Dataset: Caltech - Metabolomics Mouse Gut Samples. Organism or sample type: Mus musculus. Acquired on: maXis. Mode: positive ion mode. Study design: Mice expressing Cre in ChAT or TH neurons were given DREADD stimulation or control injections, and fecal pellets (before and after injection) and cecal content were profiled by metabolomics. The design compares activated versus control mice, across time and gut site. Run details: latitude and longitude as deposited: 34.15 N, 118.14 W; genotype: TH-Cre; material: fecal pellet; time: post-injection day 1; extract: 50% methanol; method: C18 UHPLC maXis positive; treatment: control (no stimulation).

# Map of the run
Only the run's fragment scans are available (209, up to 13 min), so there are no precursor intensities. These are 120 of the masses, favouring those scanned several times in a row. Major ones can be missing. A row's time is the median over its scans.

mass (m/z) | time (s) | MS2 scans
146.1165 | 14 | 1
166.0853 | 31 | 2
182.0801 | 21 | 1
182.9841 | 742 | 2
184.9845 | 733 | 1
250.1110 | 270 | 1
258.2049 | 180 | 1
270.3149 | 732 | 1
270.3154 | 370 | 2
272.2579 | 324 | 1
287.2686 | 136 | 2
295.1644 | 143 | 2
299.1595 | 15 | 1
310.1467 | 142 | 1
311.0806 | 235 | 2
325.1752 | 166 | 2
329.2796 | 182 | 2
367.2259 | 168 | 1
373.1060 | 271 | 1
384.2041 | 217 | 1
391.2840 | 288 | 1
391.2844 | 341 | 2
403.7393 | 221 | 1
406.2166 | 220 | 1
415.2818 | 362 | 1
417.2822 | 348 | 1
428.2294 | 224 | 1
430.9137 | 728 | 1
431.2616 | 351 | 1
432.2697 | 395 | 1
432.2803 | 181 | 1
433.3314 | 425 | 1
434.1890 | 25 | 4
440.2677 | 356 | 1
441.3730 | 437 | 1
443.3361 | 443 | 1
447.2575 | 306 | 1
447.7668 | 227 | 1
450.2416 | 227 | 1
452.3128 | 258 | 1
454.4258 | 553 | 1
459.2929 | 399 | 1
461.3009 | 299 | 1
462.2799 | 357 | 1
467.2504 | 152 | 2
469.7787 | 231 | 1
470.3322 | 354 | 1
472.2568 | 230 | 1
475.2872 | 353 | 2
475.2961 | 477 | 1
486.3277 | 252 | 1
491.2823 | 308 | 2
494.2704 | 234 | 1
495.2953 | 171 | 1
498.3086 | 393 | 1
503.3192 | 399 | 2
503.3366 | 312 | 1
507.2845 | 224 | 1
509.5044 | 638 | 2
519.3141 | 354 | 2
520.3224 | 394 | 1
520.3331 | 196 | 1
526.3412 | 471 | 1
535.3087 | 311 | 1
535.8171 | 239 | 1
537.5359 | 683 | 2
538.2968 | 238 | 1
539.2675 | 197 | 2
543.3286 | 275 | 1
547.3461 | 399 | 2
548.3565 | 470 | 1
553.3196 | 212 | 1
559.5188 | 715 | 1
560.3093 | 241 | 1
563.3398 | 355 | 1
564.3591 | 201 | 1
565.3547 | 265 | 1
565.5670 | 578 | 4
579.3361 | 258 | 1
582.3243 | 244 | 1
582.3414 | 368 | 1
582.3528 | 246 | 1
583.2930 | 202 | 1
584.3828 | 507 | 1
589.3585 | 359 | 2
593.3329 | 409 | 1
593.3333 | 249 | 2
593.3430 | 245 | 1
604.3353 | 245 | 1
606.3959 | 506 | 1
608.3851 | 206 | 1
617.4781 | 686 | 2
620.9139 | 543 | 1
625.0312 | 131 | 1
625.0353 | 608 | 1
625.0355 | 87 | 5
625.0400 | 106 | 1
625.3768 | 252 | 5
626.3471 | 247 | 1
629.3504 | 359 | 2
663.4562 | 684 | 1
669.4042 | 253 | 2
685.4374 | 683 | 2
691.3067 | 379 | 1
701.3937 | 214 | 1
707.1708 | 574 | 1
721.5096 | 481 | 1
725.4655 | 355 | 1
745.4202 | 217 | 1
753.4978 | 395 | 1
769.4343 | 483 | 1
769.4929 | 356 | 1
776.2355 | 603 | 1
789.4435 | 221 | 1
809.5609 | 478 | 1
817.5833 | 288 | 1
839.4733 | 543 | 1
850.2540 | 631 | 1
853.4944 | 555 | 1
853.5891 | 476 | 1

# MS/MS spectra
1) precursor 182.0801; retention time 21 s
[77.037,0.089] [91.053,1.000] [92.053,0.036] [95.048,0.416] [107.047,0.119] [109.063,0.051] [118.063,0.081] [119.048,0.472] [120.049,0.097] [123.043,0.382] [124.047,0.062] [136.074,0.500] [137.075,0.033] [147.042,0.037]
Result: [M+H]+ of Tyrosine (C9H11NO3); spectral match. c1cc(O)ccc1CC(N)C(=O)O.
Peak assignments: 91.053 C7H7+ benzyl/tropylium | 95.048 C6H7O+ (C3H5NO2 lost) | 107.047 C7H7O+ hydroxybenzyl | 119.048 C8H7O+ (CH5NO2 lost) | 123.043 C7H7O2+ (C2H5NO lost) | 136.074 C8H10NO+ tyrosine immonium

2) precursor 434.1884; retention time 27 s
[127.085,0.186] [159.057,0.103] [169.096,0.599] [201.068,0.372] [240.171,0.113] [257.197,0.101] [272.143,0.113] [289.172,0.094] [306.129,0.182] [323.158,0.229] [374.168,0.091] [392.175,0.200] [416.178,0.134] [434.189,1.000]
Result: Likely formula C17H31N5O4S2 ([M+H]+, ion C17H32N5O4S2+). Estimated probability 0.83.
Peak assignments: 159.057 C6H11N2OS+ | 169.096 C8H13N2O2+ | 306.129 C12H24N3O2S2+ (C5H8N2O2 lost) | 392.175 C15H30N5O3S2+ (C2H2O lost) | 416.178 C17H30N5O3S2+ (H2O lost) | 434.189 precursor

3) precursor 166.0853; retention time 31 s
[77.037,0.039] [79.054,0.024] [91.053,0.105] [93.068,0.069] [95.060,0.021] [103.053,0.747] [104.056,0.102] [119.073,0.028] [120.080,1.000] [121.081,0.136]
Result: [M+H]+ of Phenylalanine (C9H11NO2); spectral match. NC(Cc1ccccc1)C(=O)O Isomers are not excluded.
Peak assignments: 79.054 C6H7+ (C3H5NO2 lost) | 91.053 C7H7+ benzyl/tropylium | 103.053 C8H7+ (CH5NO2 lost) | 120.080 C8H10N+ phenylalanine immonium

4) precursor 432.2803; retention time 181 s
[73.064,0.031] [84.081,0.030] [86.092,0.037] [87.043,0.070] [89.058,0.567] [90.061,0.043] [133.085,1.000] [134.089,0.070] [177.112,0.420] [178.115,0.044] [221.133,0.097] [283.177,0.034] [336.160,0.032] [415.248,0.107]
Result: Likely Nonaethylene glycol, OCCOCCOCCOCCOCCOCCOCCOCCOCCO (C18H38O10, [M+NH4]+). Estimated probability 0.86. Likely class: Organooxygen compounds.
Peak assignments: 87.043 C4H7O2+ | 89.058 C4H9O2+ | 133.085 C6H13O3+ | 177.112 C8H17O4+ | 415.248 C18H39O10+ (NH3 lost)
Candidates for C18H38O10 [M+NH4]+, with the chance of each: Nonaethylene glycol, OCCOCCOCCOCCOCCOCCOCCOCCOCCO (0.86) | none of these (0.14)

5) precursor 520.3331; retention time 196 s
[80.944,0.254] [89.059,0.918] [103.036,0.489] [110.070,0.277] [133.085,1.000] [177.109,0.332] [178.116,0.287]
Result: Likely undecaethylene glycol, OCCOCCOCCOCCOCCOCCOCCOCCOCCOCCOCCO (C22H46O12, [M+NH4]+). Estimated probability 0.90. Likely class: Organooxygen compounds. A better scan would help confirm this.
Peak assignments: 89.059 C4H9O2+ | 133.085 C6H13O3+
Candidates for C22H46O12 [M+NH4]+, with the chance of each: undecaethylene glycol, OCCOCCOCCOCCOCCOCCOCCOCCOCCOCCOCCO (0.90) | none of these (0.10)

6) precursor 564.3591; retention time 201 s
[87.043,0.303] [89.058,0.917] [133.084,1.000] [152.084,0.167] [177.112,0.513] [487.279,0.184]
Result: C24H50O13, seen as [M+NH4]+; assigned to dodecaethylene glycol, OCCOCCOCCOCCOCCOCCOCCOCCOCCOCCOCCOCCO. Estimated probability 0.95.
Peak assignments: 87.043 C4H7O2+ | 89.058 C4H9O2+ | 133.084 C6H13O3+ | 177.112 C8H17O4+
Candidates for C24H50O13 [M+NH4]+, with the chance of each: dodecaethylene glycol, OCCOCCOCCOCCOCCOCCOCCOCCOCCOCCOCCOCCO (0.95) | none of these (0.05)

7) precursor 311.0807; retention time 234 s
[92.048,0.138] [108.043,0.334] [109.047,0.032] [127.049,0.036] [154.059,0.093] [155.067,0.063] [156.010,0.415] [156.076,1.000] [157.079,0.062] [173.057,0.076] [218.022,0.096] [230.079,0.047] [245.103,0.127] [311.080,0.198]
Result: Likely Sulfadimethoxine, COc1cc(NS(=O)(=O)c2ccc(N)cc2)nc(OC)n1 (C12H14N4O4S, [M+H]+). Estimated probability 0.79.
Peak assignments: 92.048 C6H6N+ | 108.043 C6H6NO+ | 154.059 C6H8N3O2+ (C6H7NO2S lost) | 156.010 C6H6NO2S+ (C6H9N3O2 lost) | 156.076 C6H10N3O2+ (C6H5NO2S lost) | 218.022 C6H8N3O4S+ (C6H7N lost) | 245.103 C12H13N4O2+ (H2O2S lost) | 311.080 precursor
Candidates for C12H14N4O4S [M+H]+, with the chance of each: Sulfadimethoxine, COc1cc(NS(=O)(=O)c2ccc(N)cc2)nc(OC)n1 (0.79) | sulphamoprine, COc1cc(OC)nc(NS(=O)(=O)c2ccc(N)cc2)n1 (0.09) | Sulfadoxine, COc1ncnc(NS(=O)(=O)c2ccc(N)cc2)c1OC (0.05) | none of these (0.07)

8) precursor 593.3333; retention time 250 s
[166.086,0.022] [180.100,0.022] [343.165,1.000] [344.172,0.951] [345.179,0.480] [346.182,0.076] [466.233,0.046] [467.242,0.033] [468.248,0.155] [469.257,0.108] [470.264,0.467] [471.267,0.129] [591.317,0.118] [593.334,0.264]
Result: Likely formula C33H44N4O6 ([M+H]+, ion C33H45N4O6+). Estimated probability 0.88.
Peak assignments: 344.172 C22H22N3O+ | 345.179 C19H25N2O4+ | 469.257 C28H37O6+ (C5H8N4 lost) | 593.334 precursor
Candidates for C33H44N4O6 [M+H]+, with the chance of each: CCC1=C(C)C(=O)NC1CC1=NC(=Cc2[nH]c(CC3NC(=O)C(CC)C3C)c(C)c2CCC(=O)O)C(CCC(=O)O)=C1C (in silico) (0.12) | CCC=C(C)C(Cc1[nH]c(C=C2N=C(CC3NC(=O)C(C)=C3CC)C(C)=C2CCC(=O)O)c(CCC(=O)O)c1C)NC=O (0.04) | none of these (0.84)

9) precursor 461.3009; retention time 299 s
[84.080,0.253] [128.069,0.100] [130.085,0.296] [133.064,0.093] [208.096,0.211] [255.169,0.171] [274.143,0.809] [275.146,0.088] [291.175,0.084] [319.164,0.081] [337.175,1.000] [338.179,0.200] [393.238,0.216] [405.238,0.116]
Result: Likely formula C26H40N2O5 ([M+H]+, ion C26H41N2O5+). Estimated probability 0.85.
Peak assignments: 84.080 C5H10N+ | 128.069 C6H10NO2+ | 130.085 C6H12NO2+ | 133.064 C9H9O+ | 208.096 C11H14NO3+ | 255.169 C13H23N2O3+ | 274.143 C16H20NO3+ (C10H21NO2 lost) | 319.164 C17H23N2O4+ (C9H18O lost) | 337.175 C17H25N2O5+ (C9H16 lost) | 405.238 C22H33N2O5+ (C4H8 lost)

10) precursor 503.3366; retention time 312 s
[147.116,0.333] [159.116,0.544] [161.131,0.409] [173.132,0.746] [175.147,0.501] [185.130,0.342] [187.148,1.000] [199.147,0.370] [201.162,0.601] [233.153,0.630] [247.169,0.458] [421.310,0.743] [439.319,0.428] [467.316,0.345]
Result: Likely ilexgeninA, CC1CCC2(C(=O)O)CCC3(C)C(=CCC4C5(C)CCC(O)C(C)(C(=O)O)C5CCC43C)C2C1(C)O or a close isomer (C30H46O6, [M+H]+). Estimated probability 0.72. Likely class: Prenol lipids.
Peak assignments: 147.116 C11H15+ | 159.116 C12H15+ | 161.131 C12H17+ | 173.132 C13H17+ | 175.147 C13H19+ | 185.130 C14H17+ | 187.148 C14H19+ | 199.147 C15H19+ | 201.162 C15H21+ | 233.153 C15H21O2+ | 247.169 C16H23O2+ | 439.319 C29H43O3+ (CH2O2 + H2O lost)
Candidates for C30H46O6 [M+H]+, with the chance of each: ilexgeninA, CC1CCC2(C(=O)O)CCC3(C)C(=CCC4C5(C)CCC(O)C(C)(C(=O)O)C5CCC43C)C2C1(C)O (0.11) | 16-Hydroxygypsogenic acid, CC1(C)CCC2(C(=O)O)C(O)CC3(C)C(=CCC4C5(C)CCC(O)C(C)(C(=O)O)C5CCC43C)C2C1 (0.05) | none of these (0.84)

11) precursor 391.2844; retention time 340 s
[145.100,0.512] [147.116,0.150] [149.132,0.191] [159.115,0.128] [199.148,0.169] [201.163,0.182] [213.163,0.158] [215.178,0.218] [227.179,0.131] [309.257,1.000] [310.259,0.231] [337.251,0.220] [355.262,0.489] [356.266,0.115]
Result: C24H38O4, seen as [M+H]+. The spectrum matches 12-Ketolithocholic acid, O=C1CC2C(CCC3CC(O)CCC32C)C2CCC(C(C)CCC(=O)O)C12C (MSI level 2). A positional isomer or stereoisomer could give the same spectrum.
Peak assignments: 145.100 C11H13+ | 147.116 C11H15+ | 149.132 C11H17+ | 159.115 C12H15+ | 199.148 C15H19+ (C9H20O4 lost) | 201.163 C15H21+ (C9H18O4 lost) | 213.163 C16H21+ (C8H18O4 lost) | 215.178 C16H23+ (C8H16O4 lost) | 227.179 C17H23+ (C7H16O4 lost) | 309.257 C23H33+ | 337.251 C24H33O+ (3 H2O lost) | 355.262 C24H35O2+ (2 H2O lost)

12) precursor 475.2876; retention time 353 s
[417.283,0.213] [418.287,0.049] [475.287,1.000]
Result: Likely formula C22H44O9 ([M+Na]+, ion C22H44NaO9+). Estimated probability 0.82.
Peak assignments: 417.283 C22H41O7+ | 475.287 precursor
Candidates for C22H44O9 [M+Na]+, with the chance of each: CCCCCCCCOCCOCCOCCOCCOCCOCCOCC(=O)O (0.46) | none of these (0.54)

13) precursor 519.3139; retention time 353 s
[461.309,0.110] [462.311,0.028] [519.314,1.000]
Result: Tentatively CCCCCCCCOCCOCCOCCOCCOCCOCCOCCOCC(=O)O (C24H48O10, [M+Na]+). Estimated probability 0.60.
Peak assignments: 461.309 C24H45O8+ | 519.314 precursor
Candidates for C24H48O10 [M+Na]+, with the chance of each: CCCCCCCCOCCOCCOCCOCCOCCOCCOCCOCC(=O)O (0.60) | none of these (0.40)

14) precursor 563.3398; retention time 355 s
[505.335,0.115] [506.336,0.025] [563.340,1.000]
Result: Tentatively CCCCCCCCOCCOCCOCCOCCOCCOCCOCCOCCOCC(=O)O (C26H52O11, [M+Na]+). A better scan would help confirm this. Estimated probability 0.60.
Peak assignments: 505.335 C26H49O9+ | 563.340 precursor
Candidates for C26H52O11 [M+Na]+, with the chance of each: CCCCCCCCOCCOCCOCCOCCOCCOCCOCCOCCOCC(=O)O (0.60) | none of these (0.40)

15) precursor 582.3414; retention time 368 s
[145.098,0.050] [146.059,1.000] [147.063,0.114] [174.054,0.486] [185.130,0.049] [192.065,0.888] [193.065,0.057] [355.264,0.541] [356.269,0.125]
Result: Likely formula C34H47NO7 ([M+H]+, ion C34H48NO7+). Estimated probability 0.96.
Peak assignments: 146.059 C9H8NO+ | 174.054 C10H8NO2+ | 192.065 C10H10NO3+
Candidates for C34H47NO7 [M+H]+, with the chance of each: CC(CCC(=O)O)C1CCC2C3C(O)CC4CC(OC(=O)CC5C(=O)Nc6ccccc65)CCC4(C)C3CC(O)C12C (in silico) (0.17) | none of these (0.83)

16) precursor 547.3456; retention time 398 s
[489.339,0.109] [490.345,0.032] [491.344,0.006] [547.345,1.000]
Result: Likely formula C26H52O10 ([M+Na]+, ion C26H52NaO10+). Estimated probability 0.82.
Candidates for C26H52O10 [M+Na]+, with the chance of each: CCCCCCCCCCOCCOCCOCCOCCOCCOCCOCCOCC(=O)O (0.46) | none of these (0.54)

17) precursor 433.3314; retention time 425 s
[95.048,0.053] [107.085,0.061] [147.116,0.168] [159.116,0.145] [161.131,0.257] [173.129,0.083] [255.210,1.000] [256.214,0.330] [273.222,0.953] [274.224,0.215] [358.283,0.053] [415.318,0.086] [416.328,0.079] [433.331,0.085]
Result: Tentatively Barbourgenin, CC1C2C(CC3C4CCC5CC(O)CCC5(C)C4CCC32C)OC12CCC(CO)CO2 or a related isomer (C27H44O4, [M+H]+). Estimated probability 0.50.
Peak assignments: 95.048 C6H7O+ | 107.085 C8H11+ | 147.116 C11H15+ | 159.116 C12H15+ | 161.131 C12H17+ | 255.210 C19H27+ (C8H18O4 lost) | 415.318 C27H43O3+ (H2O lost) | 433.331 precursor

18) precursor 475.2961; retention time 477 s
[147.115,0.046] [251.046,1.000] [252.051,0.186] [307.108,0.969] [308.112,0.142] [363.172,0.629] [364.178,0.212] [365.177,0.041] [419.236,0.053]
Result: Likely formula C28H43O4P ([M+H]+, ion C28H44O4P+). Estimated probability 0.90.
Peak assignments: 147.115 C11H15+ | 307.108 C16H20O4P+ (C12H24 lost) | 363.172 C20H28O4P+ (C8H16 lost)

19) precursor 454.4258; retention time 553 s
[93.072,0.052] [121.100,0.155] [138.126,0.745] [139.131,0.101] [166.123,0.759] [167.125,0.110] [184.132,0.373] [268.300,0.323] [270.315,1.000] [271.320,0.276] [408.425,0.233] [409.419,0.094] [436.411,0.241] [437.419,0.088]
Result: Tentatively 10-(octadecylamino)-10-oxodecanoic acid, CCCCCCCCCCCCCCCCCCNC(=O)CCCCCCCCC(=O)O or a related isomer (C28H55NO3, [M+H]+). Estimated probability 0.68.
Peak assignments: 121.100 C9H13+ | 138.126 C9H16N+ | 184.132 C10H18NO2+ | 270.315 C18H40N+ (C10H16O3 lost) | 436.411 C28H54NO2+ (H2O lost)

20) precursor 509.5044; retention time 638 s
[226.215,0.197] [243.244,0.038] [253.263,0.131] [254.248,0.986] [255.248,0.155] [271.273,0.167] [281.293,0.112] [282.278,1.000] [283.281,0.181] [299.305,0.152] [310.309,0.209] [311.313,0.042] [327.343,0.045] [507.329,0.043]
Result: Tentatively N-[2-(tetradecanoylamino)ethyl]hexadecanamide, CCCCCCCCCCCCCCCC(=O)NCCNC(=O)CCCCCCCCCCCCC or a related isomer (C32H64N2O2, [M+H]+). Estimated probability 0.50.
Peak assignments: 226.215 C14H28NO+ | 253.263 C16H33N2+ | 271.273 C16H35N2O+ | 281.293 C18H37N2+ | 282.278 C18H36NO+ | 299.305 C18H39N2O+ | 310.309 C20H40NO+ (C12H25NO lost)

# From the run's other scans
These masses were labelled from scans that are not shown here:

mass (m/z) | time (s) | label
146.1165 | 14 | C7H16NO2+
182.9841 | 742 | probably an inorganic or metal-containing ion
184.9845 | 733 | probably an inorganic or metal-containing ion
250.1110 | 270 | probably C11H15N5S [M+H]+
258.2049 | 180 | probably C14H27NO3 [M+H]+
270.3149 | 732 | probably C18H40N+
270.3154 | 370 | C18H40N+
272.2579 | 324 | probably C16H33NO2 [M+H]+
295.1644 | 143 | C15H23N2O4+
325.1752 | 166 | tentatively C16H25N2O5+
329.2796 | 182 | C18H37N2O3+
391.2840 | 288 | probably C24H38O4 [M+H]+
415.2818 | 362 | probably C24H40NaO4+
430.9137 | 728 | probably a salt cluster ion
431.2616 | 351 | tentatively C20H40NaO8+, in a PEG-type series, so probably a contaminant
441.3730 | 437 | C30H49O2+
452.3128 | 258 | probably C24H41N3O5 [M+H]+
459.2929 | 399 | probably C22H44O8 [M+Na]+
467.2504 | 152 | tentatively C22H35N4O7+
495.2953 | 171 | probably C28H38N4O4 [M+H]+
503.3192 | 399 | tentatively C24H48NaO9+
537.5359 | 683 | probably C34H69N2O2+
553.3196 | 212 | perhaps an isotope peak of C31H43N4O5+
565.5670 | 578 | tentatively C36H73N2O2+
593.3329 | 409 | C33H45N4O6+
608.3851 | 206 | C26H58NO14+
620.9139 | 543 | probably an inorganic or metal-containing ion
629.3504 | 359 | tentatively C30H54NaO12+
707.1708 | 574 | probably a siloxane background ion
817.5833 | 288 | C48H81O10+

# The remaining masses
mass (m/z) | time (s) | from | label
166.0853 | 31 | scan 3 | putatively Phenylalanine, C9H11NO2 [M+H]+
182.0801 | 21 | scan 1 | putatively Tyrosine, C9H11NO3 [M+H]+
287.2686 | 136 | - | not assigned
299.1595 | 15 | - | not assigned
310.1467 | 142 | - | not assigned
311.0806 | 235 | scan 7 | likely Sulfadimethoxine, C12H14N4O4S [M+H]+, often an added standard
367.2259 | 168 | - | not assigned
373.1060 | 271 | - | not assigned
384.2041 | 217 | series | likely an ethoxylated polymer, in a series 44.026 Da apart in neutral mass
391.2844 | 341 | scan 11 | putatively 12-Ketolithocholic acid, C24H38O4 [M+H]+
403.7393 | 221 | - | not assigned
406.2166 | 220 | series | likely an ethoxylated polymer, in a series 44.026 Da apart in neutral mass
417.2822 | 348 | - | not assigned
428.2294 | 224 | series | likely an ethoxylated polymer, in a series 44.026 Da apart in neutral mass
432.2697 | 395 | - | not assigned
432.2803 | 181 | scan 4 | likely Nonaethylene glycol, C18H38O10 [M+NH4]+, usually a lab contaminant
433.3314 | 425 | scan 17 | tentatively Barbourgenin or an isomer, C27H44O4 [M+H]+
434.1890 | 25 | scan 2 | probably C17H31N5O4S2 [M+H]+
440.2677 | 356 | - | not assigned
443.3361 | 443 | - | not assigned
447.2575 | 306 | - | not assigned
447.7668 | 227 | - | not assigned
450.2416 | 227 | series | likely an ethoxylated polymer, in a series 44.026 Da apart in neutral mass
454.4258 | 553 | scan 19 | tentatively 10-(octadecylamino)-10-oxodecanoic acid or an isomer, C28H55NO3 [M+H]+, usually a lab contaminant
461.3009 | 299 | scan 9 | probably C26H40N2O5 [M+H]+
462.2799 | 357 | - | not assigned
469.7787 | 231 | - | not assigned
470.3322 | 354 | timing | probably [M+NH4]+ of the molecule that gives 475.2872 (C22H44O9), in a PEG-type series, so probably a contaminant
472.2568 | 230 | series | likely an ethoxylated polymer, in a series 44.026 Da apart in neutral mass
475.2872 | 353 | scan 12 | probably C22H44O9 [M+Na]+, in a PEG-type series, so probably a contaminant
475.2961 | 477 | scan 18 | probably C28H43O4P [M+H]+
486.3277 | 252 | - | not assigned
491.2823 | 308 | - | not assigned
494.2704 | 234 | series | likely an ethoxylated polymer, in a series 44.026 Da apart in neutral mass
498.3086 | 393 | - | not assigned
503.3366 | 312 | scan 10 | likely ilexgeninA or an isomer, C30H46O6 [M+H]+
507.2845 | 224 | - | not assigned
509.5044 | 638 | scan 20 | tentatively N-[2-(tetradecanoylamino)ethyl]hexadecanamide or an isomer, C32H64N2O2 [M+H]+, usually a lab contaminant
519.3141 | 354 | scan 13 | tentatively CCCCCCCCOCCOCCOCCOCCOCCOCCOCCOCC(=O)O, C24H48O10 [M+Na]+, usually a lab contaminant
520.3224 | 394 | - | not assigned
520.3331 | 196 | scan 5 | likely undecaethylene glycol, C22H46O12 [M+NH4]+, usually a lab contaminant
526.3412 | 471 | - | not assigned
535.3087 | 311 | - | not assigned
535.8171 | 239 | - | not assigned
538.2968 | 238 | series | likely an ethoxylated polymer, in a series 44.026 Da apart in neutral mass
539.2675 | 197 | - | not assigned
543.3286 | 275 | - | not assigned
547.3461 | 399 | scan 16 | probably C26H52O10 [M+Na]+
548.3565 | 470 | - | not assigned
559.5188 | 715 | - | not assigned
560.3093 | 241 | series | likely an ethoxylated polymer, in a series 44.026 Da apart in neutral mass
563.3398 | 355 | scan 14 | tentatively CCCCCCCCOCCOCCOCCOCCOCCOCCOCCOCCOCC(=O)O, C26H52O11 [M+Na]+, usually a lab contaminant
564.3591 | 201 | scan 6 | dodecaethylene glycol, C24H50O13 [M+NH4]+, usually a lab contaminant
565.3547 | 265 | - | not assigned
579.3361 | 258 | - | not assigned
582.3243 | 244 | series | likely an ethoxylated polymer, in a series 44.026 Da apart in neutral mass
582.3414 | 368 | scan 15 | probably C34H47NO7 [M+H]+
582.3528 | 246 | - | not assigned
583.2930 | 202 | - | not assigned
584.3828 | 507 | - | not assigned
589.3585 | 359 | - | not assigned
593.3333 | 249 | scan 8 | probably C33H44N4O6 [M+H]+
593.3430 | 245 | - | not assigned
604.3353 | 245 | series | likely an ethoxylated polymer, in a series 44.026 Da apart in neutral mass
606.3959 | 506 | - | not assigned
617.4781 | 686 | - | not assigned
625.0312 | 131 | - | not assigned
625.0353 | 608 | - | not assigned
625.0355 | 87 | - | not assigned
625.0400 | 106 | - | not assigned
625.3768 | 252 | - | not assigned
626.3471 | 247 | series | likely an ethoxylated polymer, in a series 44.026 Da apart in neutral mass
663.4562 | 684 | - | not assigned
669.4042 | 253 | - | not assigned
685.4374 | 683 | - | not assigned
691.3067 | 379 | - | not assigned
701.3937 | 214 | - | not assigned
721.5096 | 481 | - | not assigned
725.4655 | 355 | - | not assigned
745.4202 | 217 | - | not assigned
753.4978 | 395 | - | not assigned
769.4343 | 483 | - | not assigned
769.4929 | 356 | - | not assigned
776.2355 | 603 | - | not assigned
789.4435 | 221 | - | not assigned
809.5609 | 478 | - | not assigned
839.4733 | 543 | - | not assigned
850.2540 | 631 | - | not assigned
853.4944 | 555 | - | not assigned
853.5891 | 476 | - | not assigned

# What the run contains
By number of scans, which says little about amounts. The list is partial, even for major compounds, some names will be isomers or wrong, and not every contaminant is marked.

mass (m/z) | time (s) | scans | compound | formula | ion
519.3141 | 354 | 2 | tentatively CCCCCCCCOCCOCCOCCOCCOCCOCCOCCOCC(=O)O, usually a lab contaminant | C24H48O10 | [M+Na]+
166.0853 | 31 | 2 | putatively Phenylalanine | C9H11NO2 | [M+H]+
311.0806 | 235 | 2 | likely Sulfadimethoxine, often an added standard | C12H14N4O4S | [M+H]+
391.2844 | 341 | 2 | putatively 12-Ketolithocholic acid | C24H38O4 | [M+H]+
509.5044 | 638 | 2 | tentatively N-[2-(tetradecanoylamino)ethyl]hexadecanamide or an isomer, usually a lab contaminant | C32H64N2O2 | [M+H]+
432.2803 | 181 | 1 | likely Nonaethylene glycol, usually a lab contaminant | C18H38O10 | [M+NH4]+
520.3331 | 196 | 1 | likely undecaethylene glycol, usually a lab contaminant | C22H46O12 | [M+NH4]+
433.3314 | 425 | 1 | tentatively Barbourgenin or an isomer | C27H44O4 | [M+H]+
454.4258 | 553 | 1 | tentatively 10-(octadecylamino)-10-oxodecanoic acid or an isomer, usually a lab contaminant | C28H55NO3 | [M+H]+
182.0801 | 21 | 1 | putatively Tyrosine | C9H11NO3 | [M+H]+
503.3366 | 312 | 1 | likely ilexgeninA or an isomer | C30H46O6 | [M+H]+
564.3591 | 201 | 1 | dodecaethylene glycol, usually a lab contaminant | C24H50O13 | [M+NH4]+
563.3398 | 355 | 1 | tentatively CCCCCCCCOCCOCCOCCOCCOCCOCCOCCOCCOCC(=O)O, usually a lab contaminant | C26H52O11 | [M+Na]+